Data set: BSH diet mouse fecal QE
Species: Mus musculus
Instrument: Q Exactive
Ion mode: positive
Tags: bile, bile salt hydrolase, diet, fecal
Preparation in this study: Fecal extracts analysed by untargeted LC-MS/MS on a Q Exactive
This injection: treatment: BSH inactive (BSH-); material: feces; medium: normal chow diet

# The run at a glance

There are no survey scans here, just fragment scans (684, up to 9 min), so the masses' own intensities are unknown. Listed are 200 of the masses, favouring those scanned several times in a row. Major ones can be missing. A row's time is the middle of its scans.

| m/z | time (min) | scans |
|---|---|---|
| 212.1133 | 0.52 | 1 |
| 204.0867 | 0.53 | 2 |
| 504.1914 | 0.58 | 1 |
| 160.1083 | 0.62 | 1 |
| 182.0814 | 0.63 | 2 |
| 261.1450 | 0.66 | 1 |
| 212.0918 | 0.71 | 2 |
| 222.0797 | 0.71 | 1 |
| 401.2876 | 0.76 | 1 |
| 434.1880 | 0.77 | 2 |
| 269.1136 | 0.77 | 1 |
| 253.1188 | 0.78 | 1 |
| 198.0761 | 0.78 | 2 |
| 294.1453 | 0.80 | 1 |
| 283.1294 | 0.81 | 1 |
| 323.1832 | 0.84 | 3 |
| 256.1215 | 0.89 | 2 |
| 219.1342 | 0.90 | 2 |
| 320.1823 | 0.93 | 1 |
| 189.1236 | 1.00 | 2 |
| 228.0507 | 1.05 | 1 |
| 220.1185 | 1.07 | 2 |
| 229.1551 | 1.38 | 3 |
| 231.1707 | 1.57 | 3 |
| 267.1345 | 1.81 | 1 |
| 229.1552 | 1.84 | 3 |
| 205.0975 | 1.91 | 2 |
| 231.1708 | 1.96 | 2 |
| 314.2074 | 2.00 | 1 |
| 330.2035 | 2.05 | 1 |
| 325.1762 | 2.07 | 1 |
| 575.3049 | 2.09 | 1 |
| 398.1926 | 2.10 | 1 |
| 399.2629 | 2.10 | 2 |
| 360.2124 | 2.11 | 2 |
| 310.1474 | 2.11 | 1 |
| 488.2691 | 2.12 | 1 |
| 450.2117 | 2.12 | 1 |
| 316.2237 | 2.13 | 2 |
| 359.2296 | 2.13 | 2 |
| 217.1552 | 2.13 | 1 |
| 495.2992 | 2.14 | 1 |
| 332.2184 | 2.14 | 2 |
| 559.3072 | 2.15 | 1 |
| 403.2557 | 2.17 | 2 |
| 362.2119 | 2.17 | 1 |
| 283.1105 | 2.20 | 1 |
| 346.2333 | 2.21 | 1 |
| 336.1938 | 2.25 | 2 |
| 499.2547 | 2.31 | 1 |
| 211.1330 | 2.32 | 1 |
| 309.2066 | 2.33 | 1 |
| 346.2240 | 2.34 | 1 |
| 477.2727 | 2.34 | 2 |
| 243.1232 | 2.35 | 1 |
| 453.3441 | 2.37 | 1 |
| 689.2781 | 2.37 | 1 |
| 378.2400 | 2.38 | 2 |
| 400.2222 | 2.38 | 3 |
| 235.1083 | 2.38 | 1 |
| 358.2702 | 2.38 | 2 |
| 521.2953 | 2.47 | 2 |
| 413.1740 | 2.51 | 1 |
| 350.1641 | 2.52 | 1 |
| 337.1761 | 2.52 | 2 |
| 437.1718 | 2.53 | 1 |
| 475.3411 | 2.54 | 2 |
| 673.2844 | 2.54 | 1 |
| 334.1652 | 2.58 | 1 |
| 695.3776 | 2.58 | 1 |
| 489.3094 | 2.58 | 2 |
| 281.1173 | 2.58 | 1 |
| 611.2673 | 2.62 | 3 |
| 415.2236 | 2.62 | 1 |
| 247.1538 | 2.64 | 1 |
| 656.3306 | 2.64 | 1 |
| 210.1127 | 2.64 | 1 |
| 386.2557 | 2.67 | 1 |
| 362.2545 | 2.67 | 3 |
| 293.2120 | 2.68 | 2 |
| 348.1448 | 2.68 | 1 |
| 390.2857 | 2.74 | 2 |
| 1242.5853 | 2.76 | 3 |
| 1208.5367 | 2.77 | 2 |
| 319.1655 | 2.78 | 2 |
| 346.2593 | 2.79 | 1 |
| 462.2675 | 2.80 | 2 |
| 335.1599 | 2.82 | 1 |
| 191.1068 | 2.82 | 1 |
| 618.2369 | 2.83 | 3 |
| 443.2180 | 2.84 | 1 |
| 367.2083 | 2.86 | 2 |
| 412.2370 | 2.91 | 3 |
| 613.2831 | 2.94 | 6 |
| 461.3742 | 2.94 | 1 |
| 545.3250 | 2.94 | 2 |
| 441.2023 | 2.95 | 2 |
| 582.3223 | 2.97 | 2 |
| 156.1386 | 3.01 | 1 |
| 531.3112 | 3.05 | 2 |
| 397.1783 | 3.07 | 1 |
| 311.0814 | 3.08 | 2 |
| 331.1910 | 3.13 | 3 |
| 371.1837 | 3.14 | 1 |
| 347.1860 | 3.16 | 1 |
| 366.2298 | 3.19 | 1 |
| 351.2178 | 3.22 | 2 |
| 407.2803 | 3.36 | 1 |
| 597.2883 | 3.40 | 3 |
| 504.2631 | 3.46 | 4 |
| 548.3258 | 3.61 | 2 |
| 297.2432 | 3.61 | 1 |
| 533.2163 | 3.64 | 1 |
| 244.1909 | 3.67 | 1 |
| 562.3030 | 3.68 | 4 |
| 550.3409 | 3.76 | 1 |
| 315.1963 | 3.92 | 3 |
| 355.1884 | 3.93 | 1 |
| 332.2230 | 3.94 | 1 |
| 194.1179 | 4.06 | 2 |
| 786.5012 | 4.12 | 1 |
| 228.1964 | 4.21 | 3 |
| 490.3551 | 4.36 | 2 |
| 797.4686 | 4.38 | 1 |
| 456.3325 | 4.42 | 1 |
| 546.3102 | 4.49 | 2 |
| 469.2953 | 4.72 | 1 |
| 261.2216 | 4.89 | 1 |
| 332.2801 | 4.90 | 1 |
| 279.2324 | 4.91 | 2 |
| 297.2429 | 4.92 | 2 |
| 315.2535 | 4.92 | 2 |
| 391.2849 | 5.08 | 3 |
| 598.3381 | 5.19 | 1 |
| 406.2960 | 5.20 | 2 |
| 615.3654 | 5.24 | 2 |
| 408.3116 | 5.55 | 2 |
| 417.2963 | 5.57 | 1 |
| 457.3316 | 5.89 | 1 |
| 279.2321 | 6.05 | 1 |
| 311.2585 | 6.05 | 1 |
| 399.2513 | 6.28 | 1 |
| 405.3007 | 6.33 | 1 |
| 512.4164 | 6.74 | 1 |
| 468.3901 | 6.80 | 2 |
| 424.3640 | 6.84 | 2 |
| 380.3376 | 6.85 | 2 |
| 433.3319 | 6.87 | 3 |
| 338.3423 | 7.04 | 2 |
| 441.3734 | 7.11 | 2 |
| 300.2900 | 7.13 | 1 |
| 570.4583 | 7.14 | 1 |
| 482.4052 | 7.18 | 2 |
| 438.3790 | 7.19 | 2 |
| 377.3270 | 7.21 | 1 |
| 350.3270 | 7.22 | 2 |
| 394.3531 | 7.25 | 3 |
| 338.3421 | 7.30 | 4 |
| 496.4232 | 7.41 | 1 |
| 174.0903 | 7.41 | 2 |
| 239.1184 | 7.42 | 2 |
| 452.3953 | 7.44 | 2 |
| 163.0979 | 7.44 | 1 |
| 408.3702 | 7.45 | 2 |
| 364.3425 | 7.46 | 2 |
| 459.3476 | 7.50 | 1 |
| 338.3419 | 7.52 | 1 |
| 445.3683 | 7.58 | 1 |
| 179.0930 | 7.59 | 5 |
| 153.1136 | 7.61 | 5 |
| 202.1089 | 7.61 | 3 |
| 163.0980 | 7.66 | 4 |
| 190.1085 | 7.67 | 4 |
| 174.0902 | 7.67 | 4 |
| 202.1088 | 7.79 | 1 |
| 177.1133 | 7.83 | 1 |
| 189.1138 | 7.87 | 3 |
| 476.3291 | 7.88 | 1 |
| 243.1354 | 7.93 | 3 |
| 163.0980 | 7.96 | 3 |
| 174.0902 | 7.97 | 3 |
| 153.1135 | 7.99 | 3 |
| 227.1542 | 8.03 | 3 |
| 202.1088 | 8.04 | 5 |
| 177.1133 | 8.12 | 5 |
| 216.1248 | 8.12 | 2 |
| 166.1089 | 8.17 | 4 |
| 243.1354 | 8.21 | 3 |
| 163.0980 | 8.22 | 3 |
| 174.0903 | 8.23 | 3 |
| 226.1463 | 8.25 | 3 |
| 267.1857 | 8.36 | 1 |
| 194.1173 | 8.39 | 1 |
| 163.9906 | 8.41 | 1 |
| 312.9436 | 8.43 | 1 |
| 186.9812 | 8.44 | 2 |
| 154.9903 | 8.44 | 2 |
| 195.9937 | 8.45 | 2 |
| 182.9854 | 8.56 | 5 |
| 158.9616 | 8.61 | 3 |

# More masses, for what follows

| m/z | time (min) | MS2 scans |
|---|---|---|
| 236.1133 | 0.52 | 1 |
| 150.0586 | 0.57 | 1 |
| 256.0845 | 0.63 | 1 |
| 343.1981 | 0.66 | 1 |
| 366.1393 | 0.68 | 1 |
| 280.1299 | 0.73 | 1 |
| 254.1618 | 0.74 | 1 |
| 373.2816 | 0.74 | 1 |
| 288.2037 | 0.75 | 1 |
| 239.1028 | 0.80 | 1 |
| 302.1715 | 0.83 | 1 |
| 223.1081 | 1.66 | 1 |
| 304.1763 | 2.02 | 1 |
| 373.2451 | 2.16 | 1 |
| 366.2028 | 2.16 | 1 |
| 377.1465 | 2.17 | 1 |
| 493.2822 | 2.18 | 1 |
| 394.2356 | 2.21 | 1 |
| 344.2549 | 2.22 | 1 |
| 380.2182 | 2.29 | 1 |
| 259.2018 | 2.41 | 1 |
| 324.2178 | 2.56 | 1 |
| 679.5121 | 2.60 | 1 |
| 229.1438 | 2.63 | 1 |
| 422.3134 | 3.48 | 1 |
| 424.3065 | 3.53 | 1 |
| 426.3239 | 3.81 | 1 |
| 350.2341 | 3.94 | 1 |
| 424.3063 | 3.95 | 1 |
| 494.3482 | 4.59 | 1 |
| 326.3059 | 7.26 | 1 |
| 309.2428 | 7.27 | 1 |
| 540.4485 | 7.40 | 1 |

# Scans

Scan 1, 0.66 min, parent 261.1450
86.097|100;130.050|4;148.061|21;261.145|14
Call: [M+H]+ of C11H20N2O5; probably Leu-Glu, CC(C)CC(N)C(=O)NC(CCC(=O)O)C(=O)O or a near isomer. Class: Carboxylic acids and derivatives.

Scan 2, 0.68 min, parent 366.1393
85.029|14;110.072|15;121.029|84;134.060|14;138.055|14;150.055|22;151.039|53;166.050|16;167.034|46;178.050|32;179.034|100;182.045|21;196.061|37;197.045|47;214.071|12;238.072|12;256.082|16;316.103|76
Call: Assigned ions: 179.034 C9H7O4+, 121.029 C7H5O2+. [M+H]+ of C14H23NO10; a weak lead is N-acetyl-9-O-acetyl-2-O-methyl-alpha-neuraminic acid, COC1(C(=O)O)CC(O)C(NC(C)=O)C(C(O)C(O)COC(C)=O)O1 or something close to it. Class: Organooxygen compounds.
Ranked candidates for C14H23NO10 [M+H]+: N-acetyl-9-O-acetyl-2-O-methyl-alpha-neuraminic acid, COC1(C(=O)O)CC(O)C(NC(C)=O)C(C(O)C(O)COC(C)=O)O1: 0.39; COC(COC(C)=O)C(O)C1OC(O)(C(=O)O)CC(O)C1NC(C)=O: 0.06; COC1(C(=O)O)CC(OC(C)=O)C(NC(C)=O)C(C(O)C(O)CO)O1: 0.04; COC(CO)C(O)C1OC(O)(C(=O)O)CC(OC(C)=O)C1NC(C)=O: 0.03; COC(C(O)C(C)=O)C(O)C1OC(O)(C(=O)O)CC(O)C1NC(C)=O: 0.03; none of these: 0.45

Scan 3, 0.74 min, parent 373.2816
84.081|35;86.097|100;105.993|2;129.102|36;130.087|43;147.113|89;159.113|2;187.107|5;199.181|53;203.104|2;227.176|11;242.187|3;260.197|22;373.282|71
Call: Assigned ions: 199.181 C11H23N2O+, 147.113 C6H15N2O2+, 130.087 C6H12NO2+, 129.102 C6H13N2O+, 86.097 C5H12N+, 84.081 C5H10N+. [M+H]+ of isoleucylisoleucyllysine (C18H36N4O4); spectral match. CCC(C)C(N)C(=O)NC(C(=O)NC(CCCCN)C(=O)O)C(C)CC Isomers are not excluded. Compound class: Organic Polymers / Polypeptides.

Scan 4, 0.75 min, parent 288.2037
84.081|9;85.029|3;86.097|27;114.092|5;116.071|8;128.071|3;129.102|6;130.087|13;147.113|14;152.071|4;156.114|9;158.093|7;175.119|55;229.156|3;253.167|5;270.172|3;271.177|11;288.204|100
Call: [M+H]+ of C12H25N5O3. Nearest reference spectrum isoleucylarginine, CCC(C)C(N)C(=O)NC(CCCN=C(N)N)C(=O)O; the fit is partial, so an isomer is as likely. Compound class: Organic acids and derivatives / Carboxylic acids and derivatives.

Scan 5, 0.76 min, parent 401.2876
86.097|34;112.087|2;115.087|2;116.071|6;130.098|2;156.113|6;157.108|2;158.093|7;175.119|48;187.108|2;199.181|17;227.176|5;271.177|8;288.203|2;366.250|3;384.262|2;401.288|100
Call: Peaks explained: 271.177 C12H23N4O3+, 199.181 C11H23N2O+, 175.119 C6H15N4O2+, 86.097 C5H12N+. [M+H]+ of C18H36N6O4: isoleucylleucylarginine, CCC(C)C(N)C(=O)NC(CC(C)C)C(=O)NC(CCCN=C(N)N)C(=O)O, or an isomer much like it.

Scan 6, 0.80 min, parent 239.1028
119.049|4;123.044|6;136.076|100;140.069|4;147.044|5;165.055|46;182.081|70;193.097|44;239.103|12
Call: Assigned ions: 182.081 C9H12NO3+, 136.076 C8H10NO+. Level 2: Gly-Tyr | C11H14N2O4 | [M+H]+ | NCC(O)=NC(Cc1ccc(O)cc1)C(=O)O

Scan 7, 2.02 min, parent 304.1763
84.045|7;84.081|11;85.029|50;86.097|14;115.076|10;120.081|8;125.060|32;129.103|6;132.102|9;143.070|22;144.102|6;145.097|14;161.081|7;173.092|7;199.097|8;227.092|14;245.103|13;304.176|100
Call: [M+H]+ of CAR 7:1;O2, C14H25NO6 (rule-based lipid annotation).

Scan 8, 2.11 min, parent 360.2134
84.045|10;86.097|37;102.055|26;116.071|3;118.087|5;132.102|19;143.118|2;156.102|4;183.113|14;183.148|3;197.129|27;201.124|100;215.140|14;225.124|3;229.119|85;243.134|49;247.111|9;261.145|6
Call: Fragments: 229.119 C10H17N2O4+, 201.124 C9H17N2O3+. [M+H]+ of C16H29N3O6; a weak lead is Leu-Glu-Val, CC(C)CC(N)C(=O)NC(CCC(=O)O)C(=O)NC(C(=O)O)C(C)C or something close to it.

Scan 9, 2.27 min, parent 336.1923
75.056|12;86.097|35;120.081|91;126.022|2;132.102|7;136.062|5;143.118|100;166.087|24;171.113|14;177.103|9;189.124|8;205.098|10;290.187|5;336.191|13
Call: [M+H]+ of C17H25N3O4; a weak lead is Gly-Leu-Phe, CC(C)CC(NC(=O)CN)C(=O)NC(Cc1ccccc1)C(=O)O or something close to it.
Ranked candidates for C17H25N3O4 [M+H]+: Gly-Leu-Phe, CC(C)CC(NC(=O)CN)C(=O)NC(Cc1ccccc1)C(=O)O: 0.29; Gly-Phe-Leu, CC(C)CC(NC(=O)C(Cc1ccccc1)NC(=O)CN)C(=O)O: 0.05; Gly-Phe-Ile, CCC(C)C(NC(=O)C(Cc1ccccc1)NC(=O)CN)C(=O)O: 0.05; Gly-Ile-Phe, CCC(C)C(NC(=O)CN)C(=O)NC(Cc1ccccc1)C(=O)O: 0.05; none of these: 0.56

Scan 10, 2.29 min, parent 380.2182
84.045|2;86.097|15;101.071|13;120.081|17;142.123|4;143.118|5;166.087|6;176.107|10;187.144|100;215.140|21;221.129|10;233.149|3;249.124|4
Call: [M+H]+ of C19H29N3O5; a weak lead is Phe-Leu-Thr, CC(C)CC(NC(=O)C(N)Cc1ccccc1)C(=O)NC(C(=O)O)C(C)O or something close to it. A better scan would help confirm this.

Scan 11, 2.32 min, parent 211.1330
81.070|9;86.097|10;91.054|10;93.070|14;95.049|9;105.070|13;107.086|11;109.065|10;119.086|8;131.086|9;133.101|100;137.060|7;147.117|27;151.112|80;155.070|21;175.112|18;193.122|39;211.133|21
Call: Fragments: 193.122 C12H17O2+, 175.112 C12H15O+, 155.070 C8H11O3+, 151.112 C10H15O+, 147.117 C11H15+, 133.101 C10H13+. C12H18O3, seen as [M+H]+. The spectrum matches Jasmonic acid, CCC=CCC1C(=O)CCC1CC(=O)O (MSI level 2).

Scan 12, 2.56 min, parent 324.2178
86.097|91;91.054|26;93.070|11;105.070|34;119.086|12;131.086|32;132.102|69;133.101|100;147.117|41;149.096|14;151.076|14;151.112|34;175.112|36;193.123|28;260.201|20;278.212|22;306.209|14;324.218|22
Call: [M+H]+ of C18H29NO4: JA-L-Ile, CCC=CCC1C(=O)CCC1CC(=O)NC(C(=O)O)C(C)CC, or an isomer much like it. Class: Carboxylic acids and derivatives.

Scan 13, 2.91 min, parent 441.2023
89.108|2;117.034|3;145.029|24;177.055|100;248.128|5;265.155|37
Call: [M+H]+, C24H28N2O6, C(=Cc1ccc(O)c(OC)c1)C(=O)NCCCCNC(=O)C=Cc1ccc(O)c(OC)c1, Diferuloyl putrescine [level 2]

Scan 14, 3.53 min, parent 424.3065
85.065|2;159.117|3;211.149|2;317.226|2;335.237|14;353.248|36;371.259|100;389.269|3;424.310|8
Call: Fragment formulas: 371.259 C24H35O3+, 353.248 C24H33O2+, 335.237 C24H31O+. [M+NH4]+ of C24H38O5; probably 3-Dehydrocholic acid, CC(CCC(=O)O)C1CCC2C3C(O)CC4CC(=O)CCC4(C)C3CC(O)C12C or a near isomer. Class: Steroids and steroid derivatives.
Ranked candidates for C24H38O5 [M+NH4]+: 3-Dehydrocholic acid, CC(CCC(=O)O)C1CCC2C3C(O)CC4CC(=O)CCC4(C)C3CC(O)C12C: 0.26; 6alpha,7alpha-Dihydroxy-3-oxo-5beta-cholan-24-oic Acid, CC(CCC(=O)O)C1CCC2C3C(O)C(O)C4CC(=O)CCC4(C)C3CCC12C: 0.06; 6beta,12alpha-Dihydroxy-3-oxo-5beta-cholan-24-oic Acid, CC(CCC(=O)O)C1CCC2C3CC(O)C4CC(=O)CCC4(C)C3CC(O)C12C: 0.05; CC(CCC(=O)O)C1CCC2C3CCC4CC(O)CC(=O)C4(C)C3CC(O)C12C: 0.05; none of these: 0.58

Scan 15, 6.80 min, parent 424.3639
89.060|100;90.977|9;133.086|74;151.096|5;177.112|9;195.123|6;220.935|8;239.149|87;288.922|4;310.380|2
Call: [M+NH4]+ of C22H46O6; probably Laureth-5, CCCCCCCCCCCCOCCOCCOCCOCCOCCO or a near isomer. Class: Organooxygen compounds.
Ranked candidates for C22H46O6 [M+NH4]+: Laureth-5, CCCCCCCCCCCCOCCOCCOCCOCCOCCO: 0.49; CCCCCCCCCCC(C)OCCOCCOCCOCCOCCO: 0.17; CCCCCCCCCC(CC)OCCOCCOCCOCCOCCO: 0.09; CCCCCCCC(CCCC)OCCOCCOCCOCCOCCO: 0.04; none of these: 0.21

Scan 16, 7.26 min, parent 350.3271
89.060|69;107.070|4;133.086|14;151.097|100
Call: [M+NH4]+ of C19H40O4; a weak lead is 2-[2-(2-tridecoxyethoxy)ethoxy]ethanol, CCCCCCCCCCCCCOCCOCCOCCO or something close to it. Class: Organooxygen compounds.

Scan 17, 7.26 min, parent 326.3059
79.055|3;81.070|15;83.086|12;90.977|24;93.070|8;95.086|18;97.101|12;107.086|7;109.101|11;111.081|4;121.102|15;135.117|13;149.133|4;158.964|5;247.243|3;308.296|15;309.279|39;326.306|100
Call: Fragments: 309.279 C20H37O2+, 308.296 C20H38NO+, 135.117 C10H15+, 121.102 C9H13+, 95.086 C7H11+, 81.070 C6H9+. A weak lead: NAE 18:1, C20H39NO2, [M+H]+.

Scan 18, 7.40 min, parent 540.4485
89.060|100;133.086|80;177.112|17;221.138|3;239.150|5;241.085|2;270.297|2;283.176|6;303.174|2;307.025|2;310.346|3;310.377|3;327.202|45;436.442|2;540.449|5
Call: [M+NH4]+ of C28H58O8; a weak lead is CCCCCCCCCCCCCCOCCOCCOCCOCCOCCOCCOCCO or something close to it. Class: Organooxygen compounds.

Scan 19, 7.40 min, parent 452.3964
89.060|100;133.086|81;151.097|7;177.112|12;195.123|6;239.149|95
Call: [M+NH4]+ of C24H50O6; probably CCCCCCCCCCCCCCOCCOCCOCCOCCOCCO or a near isomer. Class: Organooxygen compounds.

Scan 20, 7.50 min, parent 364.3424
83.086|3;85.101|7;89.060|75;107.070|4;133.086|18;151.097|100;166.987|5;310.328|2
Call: [M+NH4]+ of C20H42O4; a weak lead is 2-[2-(2-tetradecoxyethoxy)ethoxy]ethanol, CCCCCCCCCCCCCCOCCOCCOCCO or something close to it. Class: Organooxygen compounds.

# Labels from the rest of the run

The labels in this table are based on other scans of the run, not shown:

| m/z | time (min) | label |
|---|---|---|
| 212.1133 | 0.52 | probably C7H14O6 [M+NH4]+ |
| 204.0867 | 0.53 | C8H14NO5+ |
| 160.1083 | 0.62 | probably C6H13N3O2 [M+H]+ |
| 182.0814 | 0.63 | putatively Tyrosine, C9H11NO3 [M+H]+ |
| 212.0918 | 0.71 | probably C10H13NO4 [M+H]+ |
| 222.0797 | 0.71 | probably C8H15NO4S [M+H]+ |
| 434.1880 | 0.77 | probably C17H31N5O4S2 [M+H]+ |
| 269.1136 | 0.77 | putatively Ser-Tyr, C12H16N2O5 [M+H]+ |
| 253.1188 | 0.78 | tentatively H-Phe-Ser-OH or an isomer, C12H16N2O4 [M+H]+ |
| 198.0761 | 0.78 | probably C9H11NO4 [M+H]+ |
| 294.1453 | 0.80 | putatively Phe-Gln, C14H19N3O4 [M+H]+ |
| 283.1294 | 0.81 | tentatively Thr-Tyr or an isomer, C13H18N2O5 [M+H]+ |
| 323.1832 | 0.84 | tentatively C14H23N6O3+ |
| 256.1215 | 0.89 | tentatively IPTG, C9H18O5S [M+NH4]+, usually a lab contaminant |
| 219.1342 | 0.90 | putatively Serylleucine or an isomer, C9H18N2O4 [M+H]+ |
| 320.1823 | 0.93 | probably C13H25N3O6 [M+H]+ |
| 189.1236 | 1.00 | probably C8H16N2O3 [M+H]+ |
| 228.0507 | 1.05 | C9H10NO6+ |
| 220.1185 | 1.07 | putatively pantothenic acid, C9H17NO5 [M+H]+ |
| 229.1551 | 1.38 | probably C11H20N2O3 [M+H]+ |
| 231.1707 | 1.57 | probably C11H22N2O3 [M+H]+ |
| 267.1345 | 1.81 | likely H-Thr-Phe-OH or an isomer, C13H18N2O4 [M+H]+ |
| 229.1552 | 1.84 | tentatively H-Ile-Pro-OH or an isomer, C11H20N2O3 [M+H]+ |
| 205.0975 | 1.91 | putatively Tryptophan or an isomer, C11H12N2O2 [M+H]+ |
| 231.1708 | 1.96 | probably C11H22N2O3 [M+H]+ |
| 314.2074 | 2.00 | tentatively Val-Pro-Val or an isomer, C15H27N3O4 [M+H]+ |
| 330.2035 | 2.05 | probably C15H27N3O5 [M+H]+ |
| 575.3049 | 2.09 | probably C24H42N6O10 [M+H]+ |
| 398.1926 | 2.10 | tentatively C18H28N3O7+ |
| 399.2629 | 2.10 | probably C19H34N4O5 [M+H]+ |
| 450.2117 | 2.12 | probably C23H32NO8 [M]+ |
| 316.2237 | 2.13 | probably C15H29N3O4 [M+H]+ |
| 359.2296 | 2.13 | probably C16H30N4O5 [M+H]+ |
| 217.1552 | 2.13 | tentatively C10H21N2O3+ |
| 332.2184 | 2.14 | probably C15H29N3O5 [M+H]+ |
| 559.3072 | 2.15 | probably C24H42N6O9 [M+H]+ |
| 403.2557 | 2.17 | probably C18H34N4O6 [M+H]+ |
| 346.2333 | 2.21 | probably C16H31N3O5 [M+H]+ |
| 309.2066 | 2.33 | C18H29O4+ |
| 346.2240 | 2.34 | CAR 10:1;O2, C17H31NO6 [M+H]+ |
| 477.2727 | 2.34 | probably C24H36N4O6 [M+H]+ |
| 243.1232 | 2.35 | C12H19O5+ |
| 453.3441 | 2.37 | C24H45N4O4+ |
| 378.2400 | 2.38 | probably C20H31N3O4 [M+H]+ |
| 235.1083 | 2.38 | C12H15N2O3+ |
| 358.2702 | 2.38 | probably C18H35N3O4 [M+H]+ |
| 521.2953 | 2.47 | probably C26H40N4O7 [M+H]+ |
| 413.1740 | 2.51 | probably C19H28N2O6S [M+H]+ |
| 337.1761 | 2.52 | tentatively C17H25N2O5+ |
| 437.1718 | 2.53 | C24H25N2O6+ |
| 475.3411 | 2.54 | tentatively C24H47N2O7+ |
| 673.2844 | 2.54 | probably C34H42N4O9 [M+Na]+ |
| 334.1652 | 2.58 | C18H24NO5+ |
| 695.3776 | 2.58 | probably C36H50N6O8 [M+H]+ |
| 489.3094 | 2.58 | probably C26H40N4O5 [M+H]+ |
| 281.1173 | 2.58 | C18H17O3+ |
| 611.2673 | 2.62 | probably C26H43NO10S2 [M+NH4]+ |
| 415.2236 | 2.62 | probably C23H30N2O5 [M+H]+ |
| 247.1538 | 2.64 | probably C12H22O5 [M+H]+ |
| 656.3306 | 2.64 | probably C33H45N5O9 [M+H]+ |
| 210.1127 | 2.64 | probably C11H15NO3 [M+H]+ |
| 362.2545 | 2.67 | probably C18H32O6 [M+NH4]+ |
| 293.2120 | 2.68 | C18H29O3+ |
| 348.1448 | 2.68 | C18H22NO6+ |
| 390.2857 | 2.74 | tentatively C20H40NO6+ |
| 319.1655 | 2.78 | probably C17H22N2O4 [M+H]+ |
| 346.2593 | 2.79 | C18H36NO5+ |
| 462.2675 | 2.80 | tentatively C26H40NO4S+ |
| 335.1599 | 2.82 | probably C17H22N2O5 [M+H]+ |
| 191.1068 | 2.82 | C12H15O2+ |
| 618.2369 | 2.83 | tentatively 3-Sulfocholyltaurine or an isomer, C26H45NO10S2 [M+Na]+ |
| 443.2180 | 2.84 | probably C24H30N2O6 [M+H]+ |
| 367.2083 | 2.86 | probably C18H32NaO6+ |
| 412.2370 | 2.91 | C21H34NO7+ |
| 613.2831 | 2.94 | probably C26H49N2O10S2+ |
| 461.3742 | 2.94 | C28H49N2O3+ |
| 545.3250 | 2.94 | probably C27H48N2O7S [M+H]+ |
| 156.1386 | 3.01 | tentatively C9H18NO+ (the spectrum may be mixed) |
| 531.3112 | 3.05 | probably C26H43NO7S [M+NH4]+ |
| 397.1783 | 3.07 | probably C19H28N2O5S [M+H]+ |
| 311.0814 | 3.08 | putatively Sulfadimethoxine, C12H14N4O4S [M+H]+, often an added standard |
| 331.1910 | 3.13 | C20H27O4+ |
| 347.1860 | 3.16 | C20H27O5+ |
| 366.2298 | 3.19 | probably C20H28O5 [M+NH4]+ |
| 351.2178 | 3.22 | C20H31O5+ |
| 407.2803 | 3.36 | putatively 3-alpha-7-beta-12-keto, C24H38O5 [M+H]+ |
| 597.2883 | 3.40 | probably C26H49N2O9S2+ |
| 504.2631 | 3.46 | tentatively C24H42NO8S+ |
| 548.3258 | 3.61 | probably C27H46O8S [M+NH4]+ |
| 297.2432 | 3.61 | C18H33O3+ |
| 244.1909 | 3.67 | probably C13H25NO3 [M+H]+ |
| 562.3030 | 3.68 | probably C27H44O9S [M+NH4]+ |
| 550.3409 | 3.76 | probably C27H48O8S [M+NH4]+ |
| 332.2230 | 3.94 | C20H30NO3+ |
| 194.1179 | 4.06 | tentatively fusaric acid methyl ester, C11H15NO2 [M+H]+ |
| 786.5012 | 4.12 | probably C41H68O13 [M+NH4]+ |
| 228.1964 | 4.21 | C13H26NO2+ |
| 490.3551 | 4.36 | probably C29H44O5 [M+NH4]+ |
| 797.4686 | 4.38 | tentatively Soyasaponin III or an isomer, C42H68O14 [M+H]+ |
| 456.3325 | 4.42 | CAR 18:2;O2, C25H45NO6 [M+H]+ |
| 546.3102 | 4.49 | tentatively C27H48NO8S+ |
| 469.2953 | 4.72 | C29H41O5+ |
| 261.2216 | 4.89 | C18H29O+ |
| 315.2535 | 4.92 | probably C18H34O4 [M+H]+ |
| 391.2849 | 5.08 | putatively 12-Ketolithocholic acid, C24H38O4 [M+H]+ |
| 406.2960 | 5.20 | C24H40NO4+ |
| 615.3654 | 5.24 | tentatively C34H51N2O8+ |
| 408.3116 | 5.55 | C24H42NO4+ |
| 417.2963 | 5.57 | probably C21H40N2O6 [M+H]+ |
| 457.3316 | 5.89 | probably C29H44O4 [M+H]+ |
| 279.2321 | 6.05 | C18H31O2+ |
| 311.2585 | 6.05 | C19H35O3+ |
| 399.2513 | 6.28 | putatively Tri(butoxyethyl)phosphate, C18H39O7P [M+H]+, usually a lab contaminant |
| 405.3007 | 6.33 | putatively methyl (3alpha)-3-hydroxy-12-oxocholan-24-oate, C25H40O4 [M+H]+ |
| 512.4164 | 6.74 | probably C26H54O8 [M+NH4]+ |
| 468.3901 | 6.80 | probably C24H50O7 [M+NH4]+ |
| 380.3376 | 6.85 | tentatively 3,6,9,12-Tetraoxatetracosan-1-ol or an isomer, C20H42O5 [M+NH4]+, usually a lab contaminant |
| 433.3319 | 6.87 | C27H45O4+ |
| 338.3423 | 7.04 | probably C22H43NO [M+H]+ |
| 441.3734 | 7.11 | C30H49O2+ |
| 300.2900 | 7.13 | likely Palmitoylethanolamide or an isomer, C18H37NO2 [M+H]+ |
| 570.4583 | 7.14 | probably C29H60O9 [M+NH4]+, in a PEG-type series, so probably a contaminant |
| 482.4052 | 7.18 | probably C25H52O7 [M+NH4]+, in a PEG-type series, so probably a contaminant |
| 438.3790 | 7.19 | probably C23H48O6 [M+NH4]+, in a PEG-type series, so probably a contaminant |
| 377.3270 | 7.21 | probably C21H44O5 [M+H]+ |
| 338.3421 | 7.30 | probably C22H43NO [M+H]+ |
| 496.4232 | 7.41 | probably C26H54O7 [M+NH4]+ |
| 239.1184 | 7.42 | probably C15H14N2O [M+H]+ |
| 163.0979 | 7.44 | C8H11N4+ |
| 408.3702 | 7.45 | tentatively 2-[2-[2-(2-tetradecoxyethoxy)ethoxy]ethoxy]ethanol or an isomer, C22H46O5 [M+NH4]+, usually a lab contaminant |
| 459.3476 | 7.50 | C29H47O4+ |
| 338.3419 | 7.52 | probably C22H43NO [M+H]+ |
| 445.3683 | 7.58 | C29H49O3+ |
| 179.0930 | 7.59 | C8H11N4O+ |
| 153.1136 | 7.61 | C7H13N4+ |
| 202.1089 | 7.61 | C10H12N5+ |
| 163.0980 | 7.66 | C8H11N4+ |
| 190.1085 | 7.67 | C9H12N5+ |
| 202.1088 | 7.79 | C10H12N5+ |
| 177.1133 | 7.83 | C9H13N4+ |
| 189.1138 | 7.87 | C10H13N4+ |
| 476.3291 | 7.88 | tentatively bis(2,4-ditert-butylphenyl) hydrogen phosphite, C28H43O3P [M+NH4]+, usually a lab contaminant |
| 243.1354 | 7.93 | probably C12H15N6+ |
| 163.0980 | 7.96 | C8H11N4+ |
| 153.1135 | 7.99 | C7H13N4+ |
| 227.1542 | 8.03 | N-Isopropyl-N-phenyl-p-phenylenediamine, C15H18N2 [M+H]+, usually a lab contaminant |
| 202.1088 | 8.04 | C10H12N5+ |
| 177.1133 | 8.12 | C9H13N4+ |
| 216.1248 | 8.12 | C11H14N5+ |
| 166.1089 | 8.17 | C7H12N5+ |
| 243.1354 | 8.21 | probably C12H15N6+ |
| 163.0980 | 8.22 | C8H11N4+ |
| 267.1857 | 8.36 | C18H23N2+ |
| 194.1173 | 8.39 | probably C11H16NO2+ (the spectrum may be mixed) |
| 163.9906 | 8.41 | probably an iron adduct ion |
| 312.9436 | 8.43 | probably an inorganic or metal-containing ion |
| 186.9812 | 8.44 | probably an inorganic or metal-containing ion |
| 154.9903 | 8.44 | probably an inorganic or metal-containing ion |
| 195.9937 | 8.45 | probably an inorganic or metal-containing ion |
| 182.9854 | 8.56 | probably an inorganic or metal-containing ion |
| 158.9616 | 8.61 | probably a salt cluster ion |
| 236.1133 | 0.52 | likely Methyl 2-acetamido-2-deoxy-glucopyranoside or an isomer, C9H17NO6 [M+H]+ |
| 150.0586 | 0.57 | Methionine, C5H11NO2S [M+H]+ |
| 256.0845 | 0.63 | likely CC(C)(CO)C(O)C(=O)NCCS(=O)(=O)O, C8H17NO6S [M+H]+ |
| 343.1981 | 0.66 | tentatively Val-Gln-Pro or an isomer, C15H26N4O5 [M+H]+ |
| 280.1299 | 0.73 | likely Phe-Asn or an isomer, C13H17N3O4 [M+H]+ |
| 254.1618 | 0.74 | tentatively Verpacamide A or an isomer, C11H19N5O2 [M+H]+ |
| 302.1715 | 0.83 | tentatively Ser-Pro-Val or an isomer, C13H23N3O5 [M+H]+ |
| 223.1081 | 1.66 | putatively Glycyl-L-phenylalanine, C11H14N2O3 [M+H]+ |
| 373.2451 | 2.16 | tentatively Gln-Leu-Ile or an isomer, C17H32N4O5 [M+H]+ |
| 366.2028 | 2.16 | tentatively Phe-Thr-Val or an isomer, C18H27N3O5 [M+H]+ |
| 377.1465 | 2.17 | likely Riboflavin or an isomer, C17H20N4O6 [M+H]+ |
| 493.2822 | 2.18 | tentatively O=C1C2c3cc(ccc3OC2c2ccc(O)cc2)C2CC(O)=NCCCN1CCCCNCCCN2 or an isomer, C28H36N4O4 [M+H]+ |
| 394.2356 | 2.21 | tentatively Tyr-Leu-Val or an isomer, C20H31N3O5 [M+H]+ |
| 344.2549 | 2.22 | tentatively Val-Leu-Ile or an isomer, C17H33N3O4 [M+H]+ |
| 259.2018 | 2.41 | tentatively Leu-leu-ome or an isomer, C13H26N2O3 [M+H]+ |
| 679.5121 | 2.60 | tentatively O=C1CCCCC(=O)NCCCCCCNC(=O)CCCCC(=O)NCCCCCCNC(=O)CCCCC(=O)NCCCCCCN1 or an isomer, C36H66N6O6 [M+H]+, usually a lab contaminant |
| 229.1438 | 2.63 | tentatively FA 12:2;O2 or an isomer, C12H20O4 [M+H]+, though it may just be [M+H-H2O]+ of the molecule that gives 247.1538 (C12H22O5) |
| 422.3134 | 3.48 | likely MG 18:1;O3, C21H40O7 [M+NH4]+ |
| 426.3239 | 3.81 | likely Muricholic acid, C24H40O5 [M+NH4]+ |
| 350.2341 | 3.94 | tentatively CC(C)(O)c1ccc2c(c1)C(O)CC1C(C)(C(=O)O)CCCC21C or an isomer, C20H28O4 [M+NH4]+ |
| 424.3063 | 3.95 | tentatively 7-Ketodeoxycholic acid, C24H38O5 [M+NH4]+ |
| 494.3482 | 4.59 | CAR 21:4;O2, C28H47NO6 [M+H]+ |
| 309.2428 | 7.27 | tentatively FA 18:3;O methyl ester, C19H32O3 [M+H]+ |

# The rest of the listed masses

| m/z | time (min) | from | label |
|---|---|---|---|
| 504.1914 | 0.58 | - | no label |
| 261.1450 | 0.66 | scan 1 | likely Leu-Glu or an isomer, C11H20N2O5 [M+H]+ |
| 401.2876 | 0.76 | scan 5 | isoleucylleucylarginine or an isomer, C18H36N6O4 [M+H]+ |
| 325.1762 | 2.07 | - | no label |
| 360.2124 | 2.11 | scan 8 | tentatively Leu-Glu-Val or an isomer, C16H29N3O6 [M+H]+ |
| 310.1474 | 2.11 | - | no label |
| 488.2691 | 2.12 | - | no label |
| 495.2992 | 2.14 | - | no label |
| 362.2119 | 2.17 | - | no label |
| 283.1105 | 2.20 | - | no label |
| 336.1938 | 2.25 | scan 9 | tentatively Gly-Leu-Phe or an isomer, C17H25N3O4 [M+H]+ |
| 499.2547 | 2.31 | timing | probably [M+Na]+ of the molecule that gives 477.2727 (C24H36N4O6) |
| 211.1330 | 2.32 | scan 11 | putatively Jasmonic acid, C12H18O3 [M+H]+ |
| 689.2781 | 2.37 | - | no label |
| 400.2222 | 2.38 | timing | probably [M+Na]+ of the molecule that gives 378.2400 (C20H31N3O4) |
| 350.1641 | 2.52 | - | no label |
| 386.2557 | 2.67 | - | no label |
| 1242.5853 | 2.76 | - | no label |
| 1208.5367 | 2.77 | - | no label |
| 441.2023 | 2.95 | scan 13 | putatively Diferuloyl putrescine, C24H28N2O6 [M+H]+ |
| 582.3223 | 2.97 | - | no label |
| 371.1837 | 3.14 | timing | probably [M+Na]+ of the molecule that gives 366.2298 (C20H28O5) |
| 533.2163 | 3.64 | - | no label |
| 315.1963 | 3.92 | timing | probably [M+H-H2O]+ of the molecule that gives 350.2341 (C20H28O4) |
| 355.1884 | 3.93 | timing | probably [M+Na]+ of the molecule that gives 350.2341 (C20H28O4) |
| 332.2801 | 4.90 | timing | probably [M+NH4]+ of the molecule that gives 315.2535 (C18H34O4) |
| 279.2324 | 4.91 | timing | probably [M+H-2H2O]+ of the molecule that gives 315.2535 (C18H34O4) |
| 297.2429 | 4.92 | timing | probably [M+H-H2O]+ of the molecule that gives 315.2535 (C18H34O4) |
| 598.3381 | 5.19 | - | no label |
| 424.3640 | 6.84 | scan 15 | likely Laureth-5 or an isomer, C22H46O6 [M+NH4]+, usually a lab contaminant |
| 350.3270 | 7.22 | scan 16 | tentatively 2-[2-(2-tridecoxyethoxy)ethoxy]ethanol or an isomer, C19H40O4 [M+NH4]+, usually a lab contaminant |
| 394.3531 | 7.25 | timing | probably [M+NH4]+ of the molecule that gives 377.3270 (C21H44O5) |
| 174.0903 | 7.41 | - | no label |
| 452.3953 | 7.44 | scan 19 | likely CCCCCCCCCCCCCCOCCOCCOCCOCCOCCO or an isomer, C24H50O6 [M+NH4]+, usually a lab contaminant |
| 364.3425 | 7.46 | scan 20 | tentatively 2-[2-(2-tetradecoxyethoxy)ethoxy]ethanol or an isomer, C20H42O4 [M+NH4]+, usually a lab contaminant |
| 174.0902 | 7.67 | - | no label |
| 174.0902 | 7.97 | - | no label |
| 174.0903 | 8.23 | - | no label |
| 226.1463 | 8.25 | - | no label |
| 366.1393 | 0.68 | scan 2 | tentatively N-acetyl-9-O-acetyl-2-O-methyl-alpha-neuraminic acid or an isomer, C14H23NO10 [M+H]+ |
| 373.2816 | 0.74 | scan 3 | putatively isoleucylisoleucyllysine or an isomer, C18H36N4O4 [M+H]+ |
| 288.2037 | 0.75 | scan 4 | tentatively isoleucylarginine or an isomer, C12H25N5O3 [M+H]+ |
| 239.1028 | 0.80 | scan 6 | putatively Gly-Tyr, C11H14N2O4 [M+H]+ |
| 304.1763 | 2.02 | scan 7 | CAR 7:1;O2, C14H25NO6 [M+H]+ |
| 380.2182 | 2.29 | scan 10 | tentatively Phe-Leu-Thr or an isomer, C19H29N3O5 [M+H]+ |
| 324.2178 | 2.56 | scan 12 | JA-L-Ile or an isomer, C18H29NO4 [M+H]+ |
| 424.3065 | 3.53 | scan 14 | likely 3-Dehydrocholic acid or an isomer, C24H38O5 [M+NH4]+ |
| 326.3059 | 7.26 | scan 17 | tentatively NAE 18:1, C20H39NO2 [M+H]+ |
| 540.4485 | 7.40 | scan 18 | tentatively CCCCCCCCCCCCCCOCCOCCOCCOCCOCCOCCOCCO or an isomer, C28H58O8 [M+NH4]+, usually a lab contaminant |

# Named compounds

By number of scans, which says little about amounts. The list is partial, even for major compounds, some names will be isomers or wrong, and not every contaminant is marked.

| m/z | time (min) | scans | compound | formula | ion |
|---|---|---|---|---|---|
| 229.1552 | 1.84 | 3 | tentatively H-Ile-Pro-OH or an isomer | C11H20N2O3 | [M+H]+ |
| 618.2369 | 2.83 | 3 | tentatively 3-Sulfocholyltaurine or an isomer | C26H45NO10S2 | [M+Na]+ |
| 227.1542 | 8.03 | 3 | N-Isopropyl-N-phenyl-p-phenylenediamine, usually a lab contaminant | C15H18N2 | [M+H]+ |
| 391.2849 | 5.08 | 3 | putatively 12-Ketolithocholic acid | C24H38O4 | [M+H]+ |
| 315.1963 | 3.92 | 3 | tentatively CC(C)(O)c1ccc2c(c1)C(O)CC1C(C)(C(=O)O)CCCC21C or an isomer | C20H28O4 | probably [M+H-H2O]+ |
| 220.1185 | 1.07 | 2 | putatively pantothenic acid | C9H17NO5 | [M+H]+ |
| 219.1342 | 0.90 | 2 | putatively Serylleucine or an isomer | C9H18N2O4 | [M+H]+ |
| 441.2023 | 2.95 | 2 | putatively Diferuloyl putrescine | C24H28N2O6 | [M+H]+ |
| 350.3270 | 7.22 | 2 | tentatively 2-[2-(2-tridecoxyethoxy)ethoxy]ethanol or an isomer, usually a lab contaminant | C19H40O4 | [M+NH4]+ |
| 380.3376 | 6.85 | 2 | tentatively 3,6,9,12-Tetraoxatetracosan-1-ol or an isomer, usually a lab contaminant | C20H42O5 | [M+NH4]+ |
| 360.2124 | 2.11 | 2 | tentatively Leu-Glu-Val or an isomer | C16H29N3O6 | [M+H]+ |
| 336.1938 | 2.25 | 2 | tentatively Gly-Leu-Phe or an isomer | C17H25N3O4 | [M+H]+ |
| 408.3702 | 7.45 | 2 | tentatively 2-[2-[2-(2-tetradecoxyethoxy)ethoxy]ethoxy]ethanol or an isomer, usually a lab contaminant | C22H46O5 | [M+NH4]+ |
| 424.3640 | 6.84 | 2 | likely Laureth-5 or an isomer, usually a lab contaminant | C22H46O6 | [M+NH4]+ |
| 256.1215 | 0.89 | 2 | tentatively IPTG, usually a lab contaminant | C9H18O5S | [M+NH4]+ |
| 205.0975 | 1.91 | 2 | putatively Tryptophan or an isomer | C11H12N2O2 | [M+H]+ |
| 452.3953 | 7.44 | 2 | likely CCCCCCCCCCCCCCOCCOCCOCCOCCOCCO or an isomer, usually a lab contaminant | C24H50O6 | [M+NH4]+ |
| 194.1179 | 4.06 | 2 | tentatively fusaric acid methyl ester | C11H15NO2 | [M+H]+ |
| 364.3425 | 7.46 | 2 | tentatively 2-[2-(2-tetradecoxyethoxy)ethoxy]ethanol or an isomer, usually a lab contaminant | C20H42O4 | [M+NH4]+ |
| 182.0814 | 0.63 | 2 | putatively Tyrosine | C9H11NO3 | [M+H]+ |
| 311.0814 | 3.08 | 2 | putatively Sulfadimethoxine, often an added standard | C12H14N4O4S | [M+H]+ |
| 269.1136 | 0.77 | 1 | putatively Ser-Tyr | C12H16N2O5 | [M+H]+ |
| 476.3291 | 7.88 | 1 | tentatively bis(2,4-ditert-butylphenyl) hydrogen phosphite, usually a lab contaminant | C28H43O3P | [M+NH4]+ |
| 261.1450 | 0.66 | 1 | likely Leu-Glu or an isomer | C11H20N2O5 | [M+H]+ |
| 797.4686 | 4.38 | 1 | tentatively Soyasaponin III or an isomer | C42H68O14 | [M+H]+ |
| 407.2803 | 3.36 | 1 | putatively 3-alpha-7-beta-12-keto | C24H38O5 | [M+H]+ |
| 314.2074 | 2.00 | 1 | tentatively Val-Pro-Val or an isomer | C15H27N3O4 | [M+H]+ |
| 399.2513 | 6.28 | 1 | putatively Tri(butoxyethyl)phosphate, usually a lab contaminant | C18H39O7P | [M+H]+ |
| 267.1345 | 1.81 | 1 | likely H-Thr-Phe-OH or an isomer | C13H18N2O4 | [M+H]+ |
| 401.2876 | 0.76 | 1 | isoleucylleucylarginine or an isomer | C18H36N6O4 | [M+H]+ |
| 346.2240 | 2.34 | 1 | CAR 10:1;O2 | C17H31NO6 | [M+H]+ |
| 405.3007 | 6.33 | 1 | putatively methyl (3alpha)-3-hydroxy-12-oxocholan-24-oate | C25H40O4 | [M+H]+ |
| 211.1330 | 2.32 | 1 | putatively Jasmonic acid | C12H18O3 | [M+H]+ |
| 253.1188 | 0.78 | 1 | tentatively H-Phe-Ser-OH or an isomer | C12H16N2O4 | [M+H]+ |
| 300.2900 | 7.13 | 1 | likely Palmitoylethanolamide or an isomer | C18H37NO2 | [M+H]+ |
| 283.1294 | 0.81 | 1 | tentatively Thr-Tyr or an isomer | C13H18N2O5 | [M+H]+ |
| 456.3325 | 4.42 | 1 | CAR 18:2;O2 | C25H45NO6 | [M+H]+ |
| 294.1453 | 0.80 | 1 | putatively Phe-Gln | C14H19N3O4 | [M+H]+ |
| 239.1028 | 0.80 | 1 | putatively Gly-Tyr | C11H14N2O4 | [M+H]+ |
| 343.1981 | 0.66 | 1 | tentatively Val-Gln-Pro or an isomer | C15H26N4O5 | [M+H]+ |
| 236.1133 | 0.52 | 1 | likely Methyl 2-acetamido-2-deoxy-glucopyranoside or an isomer | C9H17NO6 | [M+H]+ |
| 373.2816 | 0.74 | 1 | putatively isoleucylisoleucyllysine or an isomer | C18H36N4O4 | [M+H]+ |
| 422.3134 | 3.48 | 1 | likely MG 18:1;O3 | C21H40O7 | [M+NH4]+ |
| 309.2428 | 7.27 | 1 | tentatively FA 18:3;O methyl ester | C19H32O3 | [M+H]+ |
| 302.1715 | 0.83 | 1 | tentatively Ser-Pro-Val or an isomer | C13H23N3O5 | [M+H]+ |
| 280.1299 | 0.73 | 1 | likely Phe-Asn or an isomer | C13H17N3O4 | [M+H]+ |
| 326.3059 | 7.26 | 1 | tentatively NAE 18:1 | C20H39NO2 | [M+H]+ |
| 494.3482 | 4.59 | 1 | CAR 21:4;O2 | C28H47NO6 | [M+H]+ |
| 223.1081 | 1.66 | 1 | putatively Glycyl-L-phenylalanine | C11H14N2O3 | [M+H]+ |
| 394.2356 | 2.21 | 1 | tentatively Tyr-Leu-Val or an isomer | C20H31N3O5 | [M+H]+ |
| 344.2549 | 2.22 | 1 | tentatively Val-Leu-Ile or an isomer | C17H33N3O4 | [M+H]+ |
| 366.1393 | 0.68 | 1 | tentatively N-acetyl-9-O-acetyl-2-O-methyl-alpha-neuraminic acid or an isomer | C14H23NO10 | [M+H]+ |
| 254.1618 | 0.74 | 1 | tentatively Verpacamide A or an isomer | C11H19N5O2 | [M+H]+ |
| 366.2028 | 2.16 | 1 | tentatively Phe-Thr-Val or an isomer | C18H27N3O5 | [M+H]+ |
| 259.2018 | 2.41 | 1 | tentatively Leu-leu-ome or an isomer | C13H26N2O3 | [M+H]+ |
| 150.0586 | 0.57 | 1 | Methionine | C5H11NO2S | [M+H]+ |
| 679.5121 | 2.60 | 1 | tentatively O=C1CCCCC(=O)NCCCCCCNC(=O)CCCCC(=O)NCCCCCCNC(=O)CCCCC(=O)NCCCCCCN1 or an isomer, usually a lab contaminant | C36H66N6O6 | [M+H]+ |
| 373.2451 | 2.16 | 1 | tentatively Gln-Leu-Ile or an isomer | C17H32N4O5 | [M+H]+ |
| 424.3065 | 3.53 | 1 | likely 3-Dehydrocholic acid or an isomer | C24H38O5 | [M+NH4]+ |
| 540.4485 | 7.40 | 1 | tentatively CCCCCCCCCCCCCCOCCOCCOCCOCCOCCOCCOCCO or an isomer, usually a lab contaminant | C28H58O8 | [M+NH4]+ |
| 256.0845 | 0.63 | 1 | likely CC(C)(CO)C(O)C(=O)NCCS(=O)(=O)O | C8H17NO6S | [M+H]+ |
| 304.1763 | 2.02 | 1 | CAR 7:1;O2 | C14H25NO6 | [M+H]+ |
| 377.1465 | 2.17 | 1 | likely Riboflavin or an isomer | C17H20N4O6 | [M+H]+ |
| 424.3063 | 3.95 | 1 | tentatively 7-Ketodeoxycholic acid | C24H38O5 | [M+NH4]+ |
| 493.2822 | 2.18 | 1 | tentatively O=C1C2c3cc(ccc3OC2c2ccc(O)cc2)C2CC(O)=NCCCN1CCCCNCCCN2 or an isomer | C28H36N4O4 | [M+H]+ |
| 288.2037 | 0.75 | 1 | tentatively isoleucylarginine or an isomer | C12H25N5O3 | [M+H]+ |
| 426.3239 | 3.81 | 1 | likely Muricholic acid | C24H40O5 | [M+NH4]+ |
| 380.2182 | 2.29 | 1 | tentatively Phe-Leu-Thr or an isomer | C19H29N3O5 | [M+H]+ |
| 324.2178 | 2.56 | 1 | JA-L-Ile or an isomer | C18H29NO4 | [M+H]+ |